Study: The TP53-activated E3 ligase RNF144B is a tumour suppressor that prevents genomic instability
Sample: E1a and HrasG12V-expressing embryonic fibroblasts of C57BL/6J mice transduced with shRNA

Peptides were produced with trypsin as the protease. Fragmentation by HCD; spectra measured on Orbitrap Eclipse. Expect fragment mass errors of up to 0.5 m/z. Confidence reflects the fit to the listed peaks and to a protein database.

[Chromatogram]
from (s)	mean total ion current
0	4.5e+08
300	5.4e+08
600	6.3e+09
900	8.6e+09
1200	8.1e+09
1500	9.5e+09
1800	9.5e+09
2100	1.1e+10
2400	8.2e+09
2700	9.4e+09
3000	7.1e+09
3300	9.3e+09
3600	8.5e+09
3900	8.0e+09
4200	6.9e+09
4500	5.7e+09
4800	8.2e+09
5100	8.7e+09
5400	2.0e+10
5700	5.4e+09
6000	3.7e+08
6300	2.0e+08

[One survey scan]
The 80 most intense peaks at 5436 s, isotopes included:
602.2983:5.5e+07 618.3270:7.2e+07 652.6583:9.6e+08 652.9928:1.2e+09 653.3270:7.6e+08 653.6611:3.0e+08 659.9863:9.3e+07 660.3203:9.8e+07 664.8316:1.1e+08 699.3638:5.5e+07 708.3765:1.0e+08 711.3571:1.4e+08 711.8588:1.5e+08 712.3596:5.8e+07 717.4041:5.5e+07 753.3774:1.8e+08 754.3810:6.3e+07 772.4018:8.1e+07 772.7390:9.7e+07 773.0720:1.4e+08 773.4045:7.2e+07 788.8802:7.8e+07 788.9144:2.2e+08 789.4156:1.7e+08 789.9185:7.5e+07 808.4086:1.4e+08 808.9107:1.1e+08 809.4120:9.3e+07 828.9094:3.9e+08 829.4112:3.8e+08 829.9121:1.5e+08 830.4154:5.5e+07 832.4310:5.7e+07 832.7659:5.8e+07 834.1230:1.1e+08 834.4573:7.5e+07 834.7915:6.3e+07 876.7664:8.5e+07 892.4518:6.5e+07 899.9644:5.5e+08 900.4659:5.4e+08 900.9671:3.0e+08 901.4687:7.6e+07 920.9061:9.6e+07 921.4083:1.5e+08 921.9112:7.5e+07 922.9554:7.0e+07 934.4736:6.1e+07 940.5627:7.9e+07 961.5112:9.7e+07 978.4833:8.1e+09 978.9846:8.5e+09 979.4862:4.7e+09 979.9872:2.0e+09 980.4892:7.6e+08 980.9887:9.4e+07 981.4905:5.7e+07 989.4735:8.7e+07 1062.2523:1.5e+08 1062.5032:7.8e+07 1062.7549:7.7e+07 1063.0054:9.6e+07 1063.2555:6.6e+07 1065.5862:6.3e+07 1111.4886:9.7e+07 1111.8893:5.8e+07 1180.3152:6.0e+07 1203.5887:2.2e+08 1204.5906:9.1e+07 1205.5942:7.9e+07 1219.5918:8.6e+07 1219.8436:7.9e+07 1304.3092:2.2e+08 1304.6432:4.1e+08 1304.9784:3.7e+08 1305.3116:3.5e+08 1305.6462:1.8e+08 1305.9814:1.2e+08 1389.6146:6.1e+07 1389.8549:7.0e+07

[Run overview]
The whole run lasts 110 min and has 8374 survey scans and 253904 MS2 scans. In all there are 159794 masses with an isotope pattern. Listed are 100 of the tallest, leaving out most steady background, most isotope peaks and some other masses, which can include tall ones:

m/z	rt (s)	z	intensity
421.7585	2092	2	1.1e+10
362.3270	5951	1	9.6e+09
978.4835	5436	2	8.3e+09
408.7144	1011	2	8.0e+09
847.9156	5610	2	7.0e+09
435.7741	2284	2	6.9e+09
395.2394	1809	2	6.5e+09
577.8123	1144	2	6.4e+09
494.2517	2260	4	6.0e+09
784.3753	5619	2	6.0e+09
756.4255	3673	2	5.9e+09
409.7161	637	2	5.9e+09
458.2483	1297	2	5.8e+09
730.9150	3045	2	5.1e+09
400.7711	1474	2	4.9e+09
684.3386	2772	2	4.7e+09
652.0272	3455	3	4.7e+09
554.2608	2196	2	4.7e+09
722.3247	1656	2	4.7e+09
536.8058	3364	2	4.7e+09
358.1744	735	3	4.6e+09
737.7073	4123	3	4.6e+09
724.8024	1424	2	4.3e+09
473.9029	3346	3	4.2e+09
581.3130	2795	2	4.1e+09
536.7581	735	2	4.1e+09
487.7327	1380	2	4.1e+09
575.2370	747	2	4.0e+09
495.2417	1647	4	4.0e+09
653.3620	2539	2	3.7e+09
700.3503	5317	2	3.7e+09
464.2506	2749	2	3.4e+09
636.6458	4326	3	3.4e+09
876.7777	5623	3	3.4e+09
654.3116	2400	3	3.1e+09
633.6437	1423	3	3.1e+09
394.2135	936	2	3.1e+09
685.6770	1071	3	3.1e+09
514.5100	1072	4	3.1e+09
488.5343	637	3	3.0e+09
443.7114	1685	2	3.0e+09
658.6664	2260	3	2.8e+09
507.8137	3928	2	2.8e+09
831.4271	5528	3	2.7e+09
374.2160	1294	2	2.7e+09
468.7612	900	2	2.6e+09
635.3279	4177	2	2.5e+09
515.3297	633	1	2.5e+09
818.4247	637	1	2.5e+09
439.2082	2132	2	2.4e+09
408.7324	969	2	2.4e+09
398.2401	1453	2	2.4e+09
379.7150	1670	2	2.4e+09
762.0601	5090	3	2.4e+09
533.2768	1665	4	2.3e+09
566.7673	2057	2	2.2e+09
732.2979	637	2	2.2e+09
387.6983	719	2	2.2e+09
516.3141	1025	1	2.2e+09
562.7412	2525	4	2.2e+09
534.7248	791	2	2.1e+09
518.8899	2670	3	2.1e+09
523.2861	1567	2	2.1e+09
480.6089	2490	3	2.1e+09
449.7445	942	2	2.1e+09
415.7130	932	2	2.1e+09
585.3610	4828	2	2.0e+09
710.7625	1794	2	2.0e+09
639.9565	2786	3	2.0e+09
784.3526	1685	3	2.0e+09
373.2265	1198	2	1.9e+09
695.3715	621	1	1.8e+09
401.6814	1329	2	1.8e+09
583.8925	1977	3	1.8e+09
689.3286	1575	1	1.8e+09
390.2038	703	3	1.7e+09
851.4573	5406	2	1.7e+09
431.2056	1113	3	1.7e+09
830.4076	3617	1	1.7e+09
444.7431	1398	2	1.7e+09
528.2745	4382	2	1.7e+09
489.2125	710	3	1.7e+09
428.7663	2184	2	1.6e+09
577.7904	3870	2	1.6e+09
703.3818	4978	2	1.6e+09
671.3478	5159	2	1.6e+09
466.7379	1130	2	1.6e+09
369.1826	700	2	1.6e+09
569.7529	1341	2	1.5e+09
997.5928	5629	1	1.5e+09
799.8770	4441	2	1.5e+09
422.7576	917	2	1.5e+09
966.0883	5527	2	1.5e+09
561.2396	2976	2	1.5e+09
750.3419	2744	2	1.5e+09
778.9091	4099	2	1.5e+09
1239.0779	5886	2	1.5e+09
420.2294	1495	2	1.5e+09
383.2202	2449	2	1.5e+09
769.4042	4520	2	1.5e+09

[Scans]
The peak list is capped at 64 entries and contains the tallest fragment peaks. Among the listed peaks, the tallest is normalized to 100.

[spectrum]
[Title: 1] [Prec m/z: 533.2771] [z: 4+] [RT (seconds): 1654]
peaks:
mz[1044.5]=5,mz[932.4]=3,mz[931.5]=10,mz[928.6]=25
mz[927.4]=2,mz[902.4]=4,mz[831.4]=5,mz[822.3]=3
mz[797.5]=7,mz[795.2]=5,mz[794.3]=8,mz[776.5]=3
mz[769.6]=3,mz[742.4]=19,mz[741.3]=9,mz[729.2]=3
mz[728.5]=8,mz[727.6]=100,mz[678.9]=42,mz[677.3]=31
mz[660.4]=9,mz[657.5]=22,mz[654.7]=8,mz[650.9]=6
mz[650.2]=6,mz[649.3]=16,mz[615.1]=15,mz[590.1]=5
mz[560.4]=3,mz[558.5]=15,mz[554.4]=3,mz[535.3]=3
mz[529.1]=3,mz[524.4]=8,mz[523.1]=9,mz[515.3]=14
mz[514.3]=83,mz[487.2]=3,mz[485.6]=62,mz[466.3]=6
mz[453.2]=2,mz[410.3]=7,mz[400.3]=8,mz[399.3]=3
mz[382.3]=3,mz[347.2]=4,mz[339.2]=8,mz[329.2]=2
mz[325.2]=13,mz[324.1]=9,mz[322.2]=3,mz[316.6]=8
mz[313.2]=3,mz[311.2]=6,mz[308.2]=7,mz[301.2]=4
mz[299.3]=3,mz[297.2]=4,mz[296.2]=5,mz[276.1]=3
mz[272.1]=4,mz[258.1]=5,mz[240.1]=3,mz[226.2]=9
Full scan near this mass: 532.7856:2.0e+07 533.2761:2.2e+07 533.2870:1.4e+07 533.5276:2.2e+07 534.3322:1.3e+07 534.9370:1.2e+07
Fragment assignments: 276.1: y2 +EK | 347.2: y3 +A | 560.4: y5 +NV | 657.5: y6 +P | 794.3: y7 +H | 931.5: y8 +H | 1044.5: y9 +I | 523.1: y9(2+) | 558.5: y10(2+) +A | 615.1: y11(2+) +I | 678.9: y13(2+) +GA | 727.6: y14(2+) +P | 485.6: y14(3+) | 272.1: b2 +RD | 400.3: b3 +Q | 514.3: b4 +N | 677.3: b5 +Y | 339.2: b5(2+) | 831.4: b7 +PG | 902.4: b8 +A | 524.4: b14(3+) | 776.5: y7-H2O | 382.3: b3-H2O | 649.3: a5 | 515.3: b4+i | 932.4: y8+i
Match: RDQNYPGAIAIHHPNVAEK
Assignment confidence: confident

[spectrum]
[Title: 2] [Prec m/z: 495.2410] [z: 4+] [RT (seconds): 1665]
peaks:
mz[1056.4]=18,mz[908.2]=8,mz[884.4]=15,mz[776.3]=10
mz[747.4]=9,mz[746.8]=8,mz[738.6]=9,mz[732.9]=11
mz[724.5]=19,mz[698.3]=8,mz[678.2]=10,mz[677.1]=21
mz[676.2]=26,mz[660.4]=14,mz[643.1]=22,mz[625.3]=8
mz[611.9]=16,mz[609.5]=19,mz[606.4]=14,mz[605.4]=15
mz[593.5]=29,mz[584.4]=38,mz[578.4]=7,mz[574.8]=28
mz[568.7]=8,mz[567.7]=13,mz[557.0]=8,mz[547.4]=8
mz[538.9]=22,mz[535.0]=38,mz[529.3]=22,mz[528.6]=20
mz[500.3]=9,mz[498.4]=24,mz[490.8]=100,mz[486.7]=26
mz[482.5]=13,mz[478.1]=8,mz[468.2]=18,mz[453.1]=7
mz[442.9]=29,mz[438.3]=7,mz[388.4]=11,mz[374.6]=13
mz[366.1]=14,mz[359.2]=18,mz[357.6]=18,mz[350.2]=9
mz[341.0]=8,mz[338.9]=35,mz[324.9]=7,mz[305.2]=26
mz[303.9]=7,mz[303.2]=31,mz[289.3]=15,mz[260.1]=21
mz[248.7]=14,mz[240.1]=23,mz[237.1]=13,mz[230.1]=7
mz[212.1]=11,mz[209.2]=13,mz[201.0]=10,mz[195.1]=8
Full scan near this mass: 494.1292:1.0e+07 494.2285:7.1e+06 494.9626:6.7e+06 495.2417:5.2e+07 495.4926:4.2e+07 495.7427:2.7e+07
Fragment assignments: 260.1: y2 +LK | 359.2: y3 +V | 609.5: y5 +IH | 305.2: y5(2+) | 724.5: y6 +D | 884.4: y7 +C(cam) | 442.9: y7(2+) | 500.3: y8(2+) +D | 1056.4: y9 +G | 593.5: y10(2+) +E | 643.1: y11(2+) +V | 746.8: y13(2+) +HA | 574.8: y15(3+) +TQ | 584.4: y10-H2O(2+) | 240.1: b2-NH3 | 468.2: b4-H2O | 338.9: b6-H2O(2+) | 776.3: b7-NH3 | 538.9: b10-H2O(2+) | 676.2: b6-H2O or b12-H2O(2+)
Match: QQTQHAVEGDC(cam)DIHVLK
Assignment confidence: confident

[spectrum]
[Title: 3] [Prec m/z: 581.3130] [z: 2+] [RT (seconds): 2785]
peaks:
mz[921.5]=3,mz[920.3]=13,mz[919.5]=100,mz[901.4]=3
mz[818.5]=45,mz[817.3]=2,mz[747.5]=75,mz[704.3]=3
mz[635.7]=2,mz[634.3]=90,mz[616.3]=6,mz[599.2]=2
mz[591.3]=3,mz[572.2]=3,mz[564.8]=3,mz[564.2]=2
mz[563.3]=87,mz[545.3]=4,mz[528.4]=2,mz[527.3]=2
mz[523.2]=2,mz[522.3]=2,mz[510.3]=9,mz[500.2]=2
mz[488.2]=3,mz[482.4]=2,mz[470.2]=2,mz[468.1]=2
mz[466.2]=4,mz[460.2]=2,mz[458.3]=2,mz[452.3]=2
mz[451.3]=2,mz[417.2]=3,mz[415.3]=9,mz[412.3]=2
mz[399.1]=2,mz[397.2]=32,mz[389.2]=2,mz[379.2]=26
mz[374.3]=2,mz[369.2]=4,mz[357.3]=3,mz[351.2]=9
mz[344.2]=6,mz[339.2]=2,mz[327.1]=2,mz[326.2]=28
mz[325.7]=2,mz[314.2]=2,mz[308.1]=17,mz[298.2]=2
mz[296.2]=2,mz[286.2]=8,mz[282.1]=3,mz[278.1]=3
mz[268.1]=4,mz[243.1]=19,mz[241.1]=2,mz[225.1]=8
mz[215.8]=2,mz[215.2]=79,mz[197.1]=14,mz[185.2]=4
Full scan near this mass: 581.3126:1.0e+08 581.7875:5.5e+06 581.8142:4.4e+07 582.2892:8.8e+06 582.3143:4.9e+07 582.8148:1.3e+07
Fragment assignments: 278.1: y2 +MK | 379.2: y3 +T | 466.2: y4 +S | 563.3: y5 +P | 282.1: y5(2+) | 634.3: y6 +A | 747.5: y7 +L | 818.5: y8 +A | 919.5: y9 +T | 460.2: y9(2+) | 243.1: b2 +EI | 344.2: b3 +T | 415.3: b4 +A | 528.4: b5 +L | 599.2: b6 +A | 545.3: y5-H2O | 616.3: y6-H2O | 901.4: y9-H2O | 225.1: b2-H2O | 326.2: b3-H2O | 397.2: b4-H2O | 510.3: b5-H2O | 215.2: a2 | 564.2: y5+i | 920.3: y9+i
Match: EITALAPSTMK
Assignment confidence: confident

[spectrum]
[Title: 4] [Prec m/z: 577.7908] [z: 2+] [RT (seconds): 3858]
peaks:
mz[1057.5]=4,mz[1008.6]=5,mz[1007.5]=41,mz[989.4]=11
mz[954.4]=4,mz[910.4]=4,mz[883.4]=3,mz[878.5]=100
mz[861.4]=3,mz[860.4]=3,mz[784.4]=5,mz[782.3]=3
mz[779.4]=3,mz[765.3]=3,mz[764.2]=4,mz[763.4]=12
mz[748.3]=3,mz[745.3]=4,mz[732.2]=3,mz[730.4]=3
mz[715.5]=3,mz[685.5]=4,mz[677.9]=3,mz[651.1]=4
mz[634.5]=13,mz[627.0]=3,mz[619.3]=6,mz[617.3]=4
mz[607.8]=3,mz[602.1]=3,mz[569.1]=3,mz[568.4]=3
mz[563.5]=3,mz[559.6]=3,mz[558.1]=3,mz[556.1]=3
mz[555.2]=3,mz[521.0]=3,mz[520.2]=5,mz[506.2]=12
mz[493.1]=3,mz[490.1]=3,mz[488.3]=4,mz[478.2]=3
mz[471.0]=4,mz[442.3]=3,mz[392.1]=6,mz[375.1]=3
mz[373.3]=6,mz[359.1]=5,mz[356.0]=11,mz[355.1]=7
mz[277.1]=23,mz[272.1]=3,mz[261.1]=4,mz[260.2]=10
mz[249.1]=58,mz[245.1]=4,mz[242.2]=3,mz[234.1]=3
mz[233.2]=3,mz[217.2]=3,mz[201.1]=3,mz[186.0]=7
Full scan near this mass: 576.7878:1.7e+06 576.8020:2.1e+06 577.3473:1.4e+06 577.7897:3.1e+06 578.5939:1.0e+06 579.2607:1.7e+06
Fragment assignments: 260.2: y2 +LK | 373.3: y3 +I | 634.5: y5 +NF | 763.4: y6 +E | 878.5: y7 +D | 1007.5: y8 +E | 277.1: b2 +FE | 392.1: b3 +D | 782.3: b6 +ENF | 242.2: y2-H2O | 745.3: y6-H2O | 861.4: y7-NH3 | 989.4: y8-H2O | 249.1: a2
Match: FEDENFILK
Assignment confidence: confident

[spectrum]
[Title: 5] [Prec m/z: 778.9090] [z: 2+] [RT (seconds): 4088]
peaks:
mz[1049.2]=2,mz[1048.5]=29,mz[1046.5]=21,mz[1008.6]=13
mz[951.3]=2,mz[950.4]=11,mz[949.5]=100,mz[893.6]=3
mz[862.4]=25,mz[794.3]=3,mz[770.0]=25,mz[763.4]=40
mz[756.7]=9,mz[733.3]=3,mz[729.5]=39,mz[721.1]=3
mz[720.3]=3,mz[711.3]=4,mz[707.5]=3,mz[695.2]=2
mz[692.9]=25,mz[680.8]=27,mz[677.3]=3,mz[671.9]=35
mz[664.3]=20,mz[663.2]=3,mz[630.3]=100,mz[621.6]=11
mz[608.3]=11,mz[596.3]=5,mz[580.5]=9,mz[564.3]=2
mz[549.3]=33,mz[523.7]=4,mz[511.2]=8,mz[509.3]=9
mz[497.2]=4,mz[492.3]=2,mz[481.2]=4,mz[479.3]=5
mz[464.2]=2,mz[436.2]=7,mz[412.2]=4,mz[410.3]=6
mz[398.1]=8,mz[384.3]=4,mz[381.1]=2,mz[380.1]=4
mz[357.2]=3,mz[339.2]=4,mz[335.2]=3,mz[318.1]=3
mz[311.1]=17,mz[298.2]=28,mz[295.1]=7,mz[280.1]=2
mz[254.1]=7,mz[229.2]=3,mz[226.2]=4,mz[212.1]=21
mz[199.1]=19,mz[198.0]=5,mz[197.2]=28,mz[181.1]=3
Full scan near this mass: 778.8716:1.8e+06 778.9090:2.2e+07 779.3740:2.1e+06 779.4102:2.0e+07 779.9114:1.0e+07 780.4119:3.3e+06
Fragment assignments: 335.2: y2 +C(cam)R | 436.2: y3 +T | 549.3: y4 +L | 664.3: y5 +D | 763.4: y6 +V | 862.4: y7 +V | 949.5: y8 +S | 1048.5: y9 +V | 630.3: y11(2+) +PN | 680.8: y12(2+) +T | 729.5: y13(2+) +P | 197.2: b2 +VP | 298.2: b3 +T | 509.3: b5 +PN | 608.3: b6 +V | 794.3: b8 +SV | 893.6: b9 +V | 1008.6: b10 +D | 318.1: y2-NH3 | 671.9: y12-H2O(2+) | 280.1: b3-H2O | 492.3: b5-NH3 | 481.2: a5 | 770.0: prec-H2O(2+) | 950.4: y8+i
Match: VPTPNVSVVDLTC(cam)R
Assignment confidence: confident

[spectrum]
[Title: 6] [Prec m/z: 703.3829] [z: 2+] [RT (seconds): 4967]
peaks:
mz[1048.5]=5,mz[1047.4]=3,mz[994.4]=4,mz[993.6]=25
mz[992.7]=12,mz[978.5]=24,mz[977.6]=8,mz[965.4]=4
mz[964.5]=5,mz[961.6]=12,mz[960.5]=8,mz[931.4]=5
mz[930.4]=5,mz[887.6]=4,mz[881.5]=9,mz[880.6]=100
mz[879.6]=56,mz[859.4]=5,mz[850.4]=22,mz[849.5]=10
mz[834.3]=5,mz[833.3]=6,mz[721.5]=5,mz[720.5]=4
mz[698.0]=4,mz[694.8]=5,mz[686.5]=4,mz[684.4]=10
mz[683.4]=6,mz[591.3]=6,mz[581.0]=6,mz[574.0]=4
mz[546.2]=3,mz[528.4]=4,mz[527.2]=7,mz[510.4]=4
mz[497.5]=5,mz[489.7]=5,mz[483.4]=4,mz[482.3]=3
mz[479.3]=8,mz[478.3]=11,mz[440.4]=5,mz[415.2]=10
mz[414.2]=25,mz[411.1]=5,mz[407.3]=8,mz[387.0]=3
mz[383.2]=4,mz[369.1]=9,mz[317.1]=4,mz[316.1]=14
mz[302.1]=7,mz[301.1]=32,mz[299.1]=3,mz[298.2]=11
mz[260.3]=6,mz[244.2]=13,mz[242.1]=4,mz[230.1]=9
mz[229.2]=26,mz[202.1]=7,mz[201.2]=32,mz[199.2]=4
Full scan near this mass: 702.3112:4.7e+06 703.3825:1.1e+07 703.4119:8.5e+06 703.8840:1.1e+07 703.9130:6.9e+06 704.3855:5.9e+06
Fragment assignments: 260.3: y2 +LK | 407.3: y3 +F | 478.3: y4 +A | 591.3: y5 +I | 720.5: y6 +E | 849.5: y7 +E | 977.6: y8 +Q | 229.2: b2 +VE | 316.1: b3 +S | 242.1: y2-H2O | 960.5: y8-NH3 | 298.2: b3-H2O | 201.2: a2
Match: VESLQEEIAFLK
Assignment confidence: confident

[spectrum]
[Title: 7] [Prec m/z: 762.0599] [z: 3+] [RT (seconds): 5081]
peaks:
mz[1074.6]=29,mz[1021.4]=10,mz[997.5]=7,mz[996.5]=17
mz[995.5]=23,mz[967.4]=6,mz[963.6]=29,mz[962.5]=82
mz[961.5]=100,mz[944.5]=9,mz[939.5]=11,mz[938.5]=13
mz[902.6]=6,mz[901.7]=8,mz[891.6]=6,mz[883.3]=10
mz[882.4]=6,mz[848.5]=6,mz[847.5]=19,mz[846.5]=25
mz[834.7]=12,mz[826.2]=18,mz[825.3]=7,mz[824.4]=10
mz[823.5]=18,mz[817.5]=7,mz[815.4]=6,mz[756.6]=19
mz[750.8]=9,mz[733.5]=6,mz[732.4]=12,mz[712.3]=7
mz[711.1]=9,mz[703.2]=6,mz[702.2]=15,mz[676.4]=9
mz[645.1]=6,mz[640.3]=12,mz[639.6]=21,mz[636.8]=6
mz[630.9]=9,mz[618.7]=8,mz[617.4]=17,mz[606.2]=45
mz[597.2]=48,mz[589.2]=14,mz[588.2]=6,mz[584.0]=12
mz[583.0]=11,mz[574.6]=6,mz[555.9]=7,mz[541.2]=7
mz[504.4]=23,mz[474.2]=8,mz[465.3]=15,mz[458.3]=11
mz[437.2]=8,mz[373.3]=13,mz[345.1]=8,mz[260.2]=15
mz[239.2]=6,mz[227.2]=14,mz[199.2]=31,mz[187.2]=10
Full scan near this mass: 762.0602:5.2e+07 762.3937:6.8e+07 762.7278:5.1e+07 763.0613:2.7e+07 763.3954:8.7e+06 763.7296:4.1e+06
Fragment assignments: 260.2: y2 +IK | 373.3: y3 +L | 187.2: y3(2+) | 504.4: y4 +M | 617.4: y5 +I | 732.4: y6 +D | 846.5: y7 +N | 961.5: y8 +D | 1074.6: y9 +L | 588.2: y10(2+) +T | 227.2: b2 +II | 465.3: b4 +TH | 676.4: b6 +PN | 823.5: b7 +F | 938.5: b8 +N(deam) | 995.5: b9 +G | 606.2: b11(2+) +NT | 834.7: b15(2+) | 944.5: y8-NH3 | 711.1: b13-H2O(2+) | 199.2: a2 | 597.2: b11-H2O(2+) or b11-NH3(2+) | 733.5: y6+i | 824.4: b7+i | 996.5: b9+i
Match: IITHPNFN(deam)GNTLDNDIMLIK
Assignment confidence: fairly confident

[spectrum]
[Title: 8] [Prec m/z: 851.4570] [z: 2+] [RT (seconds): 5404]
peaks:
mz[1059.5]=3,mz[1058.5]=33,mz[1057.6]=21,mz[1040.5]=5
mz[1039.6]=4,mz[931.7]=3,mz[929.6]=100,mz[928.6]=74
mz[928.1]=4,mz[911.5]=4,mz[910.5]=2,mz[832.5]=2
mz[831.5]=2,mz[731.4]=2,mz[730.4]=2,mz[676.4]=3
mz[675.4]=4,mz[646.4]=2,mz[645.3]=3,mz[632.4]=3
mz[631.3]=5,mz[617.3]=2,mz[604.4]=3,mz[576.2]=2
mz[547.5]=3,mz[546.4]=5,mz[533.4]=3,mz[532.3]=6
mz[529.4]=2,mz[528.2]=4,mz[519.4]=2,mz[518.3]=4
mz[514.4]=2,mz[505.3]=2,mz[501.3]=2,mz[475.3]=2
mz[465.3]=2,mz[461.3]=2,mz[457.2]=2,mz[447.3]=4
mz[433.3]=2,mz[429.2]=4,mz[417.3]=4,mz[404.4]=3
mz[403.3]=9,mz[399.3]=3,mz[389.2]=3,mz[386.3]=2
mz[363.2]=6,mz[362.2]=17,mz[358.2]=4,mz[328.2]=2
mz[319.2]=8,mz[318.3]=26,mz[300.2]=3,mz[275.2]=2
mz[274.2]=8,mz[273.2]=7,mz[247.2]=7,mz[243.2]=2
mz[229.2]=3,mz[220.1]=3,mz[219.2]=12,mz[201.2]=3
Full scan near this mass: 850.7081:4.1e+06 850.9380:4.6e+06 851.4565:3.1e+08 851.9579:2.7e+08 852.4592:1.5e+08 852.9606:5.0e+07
Fragment assignments: 274.2: y2 +VR | 403.3: y3 +E | 518.3: y4 +D | 631.3: y5 +I | 730.4: y6 +V | 831.5: y7 +T | 928.6: y8 +P | 1057.6: y9 +E | 318.3: b3 +AVF | 417.3: b4 +V | 532.3: b5 +D | 645.3: b6 +L | 386.3: y3-NH3 | 501.3: y4-NH3 | 910.5: y8-H2O | 911.5: y8-NH3 | 1039.6: y9-H2O | 1040.5: y9-NH3 | 300.2: b3-H2O | 399.3: b4-H2O | 514.4: b5-H2O | 389.2: a4 | 404.4: y3+i | 519.4: y4+i
Match: AVFVDLEPTVIDEVR
Assignment confidence: confident

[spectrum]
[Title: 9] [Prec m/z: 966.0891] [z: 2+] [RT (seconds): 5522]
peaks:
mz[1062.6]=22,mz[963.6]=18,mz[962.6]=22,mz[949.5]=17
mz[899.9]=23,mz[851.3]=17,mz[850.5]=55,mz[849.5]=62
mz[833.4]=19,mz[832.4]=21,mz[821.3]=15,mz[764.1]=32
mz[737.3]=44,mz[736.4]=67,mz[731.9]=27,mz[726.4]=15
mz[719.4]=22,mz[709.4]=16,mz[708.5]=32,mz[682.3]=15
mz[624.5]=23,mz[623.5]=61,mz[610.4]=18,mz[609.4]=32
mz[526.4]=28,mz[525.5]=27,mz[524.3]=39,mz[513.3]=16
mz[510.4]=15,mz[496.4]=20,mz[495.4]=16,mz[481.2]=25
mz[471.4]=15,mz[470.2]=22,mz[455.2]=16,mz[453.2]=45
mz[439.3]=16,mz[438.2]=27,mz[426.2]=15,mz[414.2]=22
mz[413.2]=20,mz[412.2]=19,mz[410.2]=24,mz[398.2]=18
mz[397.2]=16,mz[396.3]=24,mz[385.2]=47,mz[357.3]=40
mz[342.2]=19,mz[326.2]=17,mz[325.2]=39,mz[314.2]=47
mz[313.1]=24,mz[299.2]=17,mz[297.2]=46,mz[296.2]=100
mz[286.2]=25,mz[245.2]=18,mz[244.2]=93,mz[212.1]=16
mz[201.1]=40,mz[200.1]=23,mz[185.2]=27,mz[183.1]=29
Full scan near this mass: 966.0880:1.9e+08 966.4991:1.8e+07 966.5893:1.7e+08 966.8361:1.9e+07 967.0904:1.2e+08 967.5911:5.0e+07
Fragment assignments: 244.2: y2 +PK | 357.3: y3 +L | 470.2: y4 +L | 201.1: b2 +VT | 314.2: b3 +I | 385.2: b4 +A | 513.3: b5 +Q | 726.4: b8 +GGV | 183.1: b2-H2O | 296.2: b3-H2O | 609.4: b7-H2O | 708.5: b8-H2O | 286.2: a3
Match: VTIAQGGVLPNIQAVLLPK
Assignment confidence: fairly confident

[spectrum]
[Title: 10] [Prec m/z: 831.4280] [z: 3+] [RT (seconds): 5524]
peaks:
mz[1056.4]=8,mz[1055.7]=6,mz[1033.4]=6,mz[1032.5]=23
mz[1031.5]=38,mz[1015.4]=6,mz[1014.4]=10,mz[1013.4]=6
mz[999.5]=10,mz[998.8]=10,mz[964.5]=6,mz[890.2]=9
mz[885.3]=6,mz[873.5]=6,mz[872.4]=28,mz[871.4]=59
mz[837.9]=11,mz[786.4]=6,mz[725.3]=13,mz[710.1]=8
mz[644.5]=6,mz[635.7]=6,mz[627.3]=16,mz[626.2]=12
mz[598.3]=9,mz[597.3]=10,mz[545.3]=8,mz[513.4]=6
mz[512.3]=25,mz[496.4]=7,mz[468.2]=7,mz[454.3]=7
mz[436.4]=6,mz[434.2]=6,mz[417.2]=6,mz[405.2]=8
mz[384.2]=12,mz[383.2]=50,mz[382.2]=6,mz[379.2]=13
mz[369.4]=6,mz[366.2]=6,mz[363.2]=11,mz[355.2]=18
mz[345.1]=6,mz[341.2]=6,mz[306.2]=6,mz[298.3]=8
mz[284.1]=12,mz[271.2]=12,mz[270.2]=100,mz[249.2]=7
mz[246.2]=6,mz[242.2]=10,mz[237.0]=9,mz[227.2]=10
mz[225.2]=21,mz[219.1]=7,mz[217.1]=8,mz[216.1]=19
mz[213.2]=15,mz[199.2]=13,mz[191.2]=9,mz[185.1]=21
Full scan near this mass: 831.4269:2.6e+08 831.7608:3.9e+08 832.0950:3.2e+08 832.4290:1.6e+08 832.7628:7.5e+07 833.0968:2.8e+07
Fragment assignments: 246.2: y2 +VK | 512.3: y4 +EH | 627.3: y5 +D | 871.4: y7 +PF | 1031.5: y8 +C(cam) | 644.5: y10(2+) +QQ | 890.2: y14(2+) | 998.8: y16(2+) +AF | 270.2: b3 +GLV | 496.4: b5 +LI | 1013.4: y8-H2O | 1014.4: y8-NH3 | 242.2: a3 | 355.2: a4 | 383.2: y3 or b4 | 837.9: y13-NH3(2+) or y13-H2O(2+) | 513.4: y4+i | 872.4: y7+i | 1015.4: y8-NH3+i | 1032.5: y8+i
Match: GLVLIAFSQYLQQC(cam)PFDEHVK
Assignment confidence: confident

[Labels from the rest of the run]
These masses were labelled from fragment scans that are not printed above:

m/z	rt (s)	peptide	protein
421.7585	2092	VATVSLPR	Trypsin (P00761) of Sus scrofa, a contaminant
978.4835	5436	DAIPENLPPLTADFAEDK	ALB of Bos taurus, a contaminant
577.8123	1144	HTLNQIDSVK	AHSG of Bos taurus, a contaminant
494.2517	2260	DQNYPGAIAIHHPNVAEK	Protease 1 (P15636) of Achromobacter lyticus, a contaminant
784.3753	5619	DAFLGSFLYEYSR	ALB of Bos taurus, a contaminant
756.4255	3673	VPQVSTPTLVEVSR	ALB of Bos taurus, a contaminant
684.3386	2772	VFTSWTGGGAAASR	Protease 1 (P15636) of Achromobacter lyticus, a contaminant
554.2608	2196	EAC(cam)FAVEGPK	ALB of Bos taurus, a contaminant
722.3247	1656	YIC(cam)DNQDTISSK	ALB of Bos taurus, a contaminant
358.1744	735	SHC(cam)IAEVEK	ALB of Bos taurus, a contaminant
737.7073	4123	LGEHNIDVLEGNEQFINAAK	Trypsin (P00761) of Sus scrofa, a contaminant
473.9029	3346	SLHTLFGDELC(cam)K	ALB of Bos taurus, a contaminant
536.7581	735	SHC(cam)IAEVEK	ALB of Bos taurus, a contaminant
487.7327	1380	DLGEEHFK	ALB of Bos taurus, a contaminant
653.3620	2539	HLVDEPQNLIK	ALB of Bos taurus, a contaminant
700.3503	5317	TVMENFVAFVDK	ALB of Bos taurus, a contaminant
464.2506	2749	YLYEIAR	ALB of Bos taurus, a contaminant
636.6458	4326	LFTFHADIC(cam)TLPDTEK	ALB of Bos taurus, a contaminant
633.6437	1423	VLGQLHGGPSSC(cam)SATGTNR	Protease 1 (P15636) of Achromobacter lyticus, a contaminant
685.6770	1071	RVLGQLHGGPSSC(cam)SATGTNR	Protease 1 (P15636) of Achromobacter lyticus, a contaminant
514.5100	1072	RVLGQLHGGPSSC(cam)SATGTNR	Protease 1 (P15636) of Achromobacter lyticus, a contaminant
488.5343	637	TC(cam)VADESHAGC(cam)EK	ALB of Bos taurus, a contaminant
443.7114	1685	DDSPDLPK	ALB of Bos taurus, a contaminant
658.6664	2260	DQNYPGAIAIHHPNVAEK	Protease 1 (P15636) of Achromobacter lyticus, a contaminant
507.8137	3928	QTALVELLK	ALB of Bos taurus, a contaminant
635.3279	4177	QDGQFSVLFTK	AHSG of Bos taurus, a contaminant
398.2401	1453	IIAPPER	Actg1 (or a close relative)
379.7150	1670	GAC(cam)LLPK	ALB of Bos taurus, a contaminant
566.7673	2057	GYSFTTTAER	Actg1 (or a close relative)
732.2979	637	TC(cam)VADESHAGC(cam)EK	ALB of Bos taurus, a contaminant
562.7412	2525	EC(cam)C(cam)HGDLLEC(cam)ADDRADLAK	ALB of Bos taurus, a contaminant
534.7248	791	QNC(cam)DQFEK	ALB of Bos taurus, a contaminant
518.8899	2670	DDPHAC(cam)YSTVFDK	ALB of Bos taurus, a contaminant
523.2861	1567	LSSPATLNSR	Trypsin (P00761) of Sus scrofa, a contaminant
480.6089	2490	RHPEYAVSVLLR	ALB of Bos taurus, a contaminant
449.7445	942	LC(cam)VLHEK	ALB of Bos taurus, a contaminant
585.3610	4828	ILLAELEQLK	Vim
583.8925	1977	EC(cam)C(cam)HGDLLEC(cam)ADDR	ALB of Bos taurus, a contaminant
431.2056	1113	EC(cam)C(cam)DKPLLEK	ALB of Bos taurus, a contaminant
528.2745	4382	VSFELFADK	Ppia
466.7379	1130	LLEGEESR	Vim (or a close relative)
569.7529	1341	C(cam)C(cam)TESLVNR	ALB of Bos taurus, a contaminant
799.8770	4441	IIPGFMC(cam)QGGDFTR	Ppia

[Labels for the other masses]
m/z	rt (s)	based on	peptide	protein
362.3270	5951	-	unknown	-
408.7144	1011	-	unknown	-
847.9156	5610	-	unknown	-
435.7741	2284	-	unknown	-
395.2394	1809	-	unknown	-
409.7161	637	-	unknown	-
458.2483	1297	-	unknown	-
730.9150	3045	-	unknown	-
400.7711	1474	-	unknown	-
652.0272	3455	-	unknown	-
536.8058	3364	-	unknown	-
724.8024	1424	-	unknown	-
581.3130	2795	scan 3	EITALAPSTMK	Actg1 (or a close relative)
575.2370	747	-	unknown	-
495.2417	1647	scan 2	QQTQHAVEGDC(cam)DIHVLK	AHSG of Bos taurus, a contaminant
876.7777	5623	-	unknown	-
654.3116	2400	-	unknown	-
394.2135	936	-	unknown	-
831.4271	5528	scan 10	GLVLIAFSQYLQQC(cam)PFDEHVK	ALB of Bos taurus, a contaminant
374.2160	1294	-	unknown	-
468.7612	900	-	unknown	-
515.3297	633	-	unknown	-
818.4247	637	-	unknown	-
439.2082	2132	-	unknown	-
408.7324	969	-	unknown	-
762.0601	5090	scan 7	IITHPNFN(deam)GNTLDNDIMLIK	Trypsin (P00761) of Sus scrofa, a contaminant
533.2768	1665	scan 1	RDQNYPGAIAIHHPNVAEK	Protease 1 (P15636) of Achromobacter lyticus, a contaminant
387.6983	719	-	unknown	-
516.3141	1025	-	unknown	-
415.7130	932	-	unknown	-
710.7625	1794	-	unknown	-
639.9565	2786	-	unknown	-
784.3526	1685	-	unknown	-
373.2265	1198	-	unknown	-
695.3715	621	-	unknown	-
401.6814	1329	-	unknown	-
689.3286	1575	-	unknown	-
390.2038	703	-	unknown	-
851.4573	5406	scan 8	AVFVDLEPTVIDEVR	Tuba1a (or a close relative)
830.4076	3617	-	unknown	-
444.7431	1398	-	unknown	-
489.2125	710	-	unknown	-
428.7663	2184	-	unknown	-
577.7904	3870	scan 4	FEDENFILK	Ppia
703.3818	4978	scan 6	VESLQEEIAFLK	Vim
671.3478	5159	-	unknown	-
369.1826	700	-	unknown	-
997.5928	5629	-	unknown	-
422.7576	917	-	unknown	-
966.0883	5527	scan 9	VTIAQGGVLPNIQAVLLPK	H2ac4 (or a close relative)
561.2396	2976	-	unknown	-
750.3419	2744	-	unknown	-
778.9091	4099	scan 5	VPTPNVSVVDLTC(cam)R	Gapdh (or a close relative)
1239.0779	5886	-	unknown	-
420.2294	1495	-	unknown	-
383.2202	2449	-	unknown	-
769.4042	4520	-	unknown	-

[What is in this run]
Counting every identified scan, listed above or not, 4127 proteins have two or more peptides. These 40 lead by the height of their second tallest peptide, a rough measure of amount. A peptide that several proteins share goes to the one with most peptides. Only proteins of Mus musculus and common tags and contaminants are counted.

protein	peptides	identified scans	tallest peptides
Albumin (ALB, P02769, Bos taurus), a common contaminant	84	354	8.3e+09 6.1e+09 6.0e+09
Protease 1 (P15636, Achromobacter lyticus), a common contaminant	61	206	6.0e+09 4.7e+09 4.3e+09
Actin, cytoplasmic 2 (Actg1, P63260)	53	153	6.1e+09 4.7e+09 4.1e+09
Trypsin (P00761, Sus scrofa), a common contaminant	14	60	1.1e+10 4.6e+09 2.4e+09
Alpha-2-HS-glycoprotein (AHSG, P12763, Bos taurus), a common contaminant	37	213	6.4e+09 4.0e+09 2.5e+09
Histone H2B type 1-F/J/L (H2bc7, P10853) (or a close relative)	9	17	2.5e+09 2.1e+09 5.8e+08
Elongation factor 1-alpha 1 (Eef1a1, P10126)	37	175	3.2e+09 1.6e+09 1.4e+09
Vimentin (Vim, P20152)	67	173	2.0e+09 1.6e+09 1.6e+09
Peptidyl-prolyl cis-trans isomerase A (Ppia, P17742)	16	43	1.7e+09 1.6e+09 1.5e+09
Histone H2A type 1-B (H2ac4, C0HKE1) (or a close relative)	13	21	2.7e+09 1.5e+09 1.1e+09
Ubiquitin-ribosomal protein eS31 fusion protein (Rps27a, P62983)	9	40	1.4e+09 1.2e+09 1.0e+09
Glyceraldehyde-3-phosphate dehydrogenase (Gapdh, P16858)	35	84	1.5e+09 1.1e+09 8.8e+08
Alpha-1-antiproteinase (SERPINA1, P34955, Bos taurus), a common contaminant	29	81	1.2e+09 1.0e+09 9.2e+08
Protein S100-A6 (S100a6, P14069)	14	30	1.3e+09 1.0e+09 1.4e+08
Heat shock cognate 71 kDa protein (Hspa8, P63017)	48	133	1.0e+09 8.8e+08 6.5e+08
14-3-3 protein epsilon (Ywhae, P62259)	18	43	9.4e+08 8.5e+08 7.4e+08
Histone H4 (H4c1, P62806)	11	28	9.8e+08 8.0e+08 3.8e+08
Heat shock protein HSP 90-beta (Hsp90ab1, P11499)	55	135	1.3e+09 7.6e+08 7.5e+08
Galectin-1 (Lgals1, P16045)	13	50	9.0e+08 7.0e+08 5.4e+08
Tubulin beta-5 chain (Tubb5, P99024)	39	85	6.8e+08 6.8e+08 5.1e+08
Tubulin alpha-1A chain (Tuba1a, P68369) (or a close relative)	34	67	1.7e+09 6.2e+08 4.4e+08
Elongation factor 2 (Eef2, P58252)	67	127	6.2e+08 5.7e+08 5.2e+08
Thioredoxin (Txn, P10639)	7	14	6.7e+08 5.5e+08 6.0e+07
Pyruvate kinase PKM (Pkm, P52480)	58	117	5.4e+08 4.9e+08 4.7e+08
Nucleoside diphosphate kinase B (Nme2, Q01768)	17	31	6.9e+08 4.7e+08 4.5e+08
Eukaryotic initiation factor 4A-I (Eif4a1, P60843)	30	47	5.5e+08 4.5e+08 2.9e+08
Large ribosomal subunit protein P2 (Rplp2, P99027)	15	22	4.5e+08 4.5e+08 2.7e+08
Alpha-enolase (Eno1, P17182)	33	79	4.7e+08 4.2e+08 3.3e+08
Serotransferrin (TF, Q29443, Bos taurus), a common contaminant	52	102	4.7e+08 4.0e+08 3.5e+08
Heterogeneous nuclear ribonucleoproteins A2/B1 (Hnrnpa2b1, O88569)	25	47	5.5e+08 4.0e+08 3.7e+08
Profilin-1 (Pfn1, P62962)	14	36	1.1e+09 4.0e+08 2.8e+08
Cofilin-1 (Cfl1, P18760)	11	29	6.7e+08 3.9e+08 3.8e+08
Heat shock protein HSP 90-alpha (Hsp90aa1, P07901)	35	64	3.8e+08 3.8e+08 2.5e+08
14-3-3 protein zeta/delta (Ywhaz, P63101)	15	25	4.9e+08 3.8e+08 3.7e+08
14-3-3 protein theta (Ywhaq, P68254)	11	17	4.7e+08 3.5e+08 1.7e+08
Annexin A2 (Anxa2, P07356)	21	32	3.7e+08 3.4e+08 3.4e+08
Phosphoglycerate mutase 1 (Pgam1, Q9DBJ1)	16	30	5.0e+08 3.3e+08 1.2e+08
ADP/ATP translocase 2 (Slc25a5, P51881)	17	27	3.9e+08 3.3e+08 1.9e+08
Filamin-C (Flnc, Q8VHX6)	121	179	3.2e+08 3.1e+08 2.0e+08
Fructose-bisphosphate aldolase A (Aldoa, P05064)	27	50	3.2e+08 3.1e+08 3.0e+08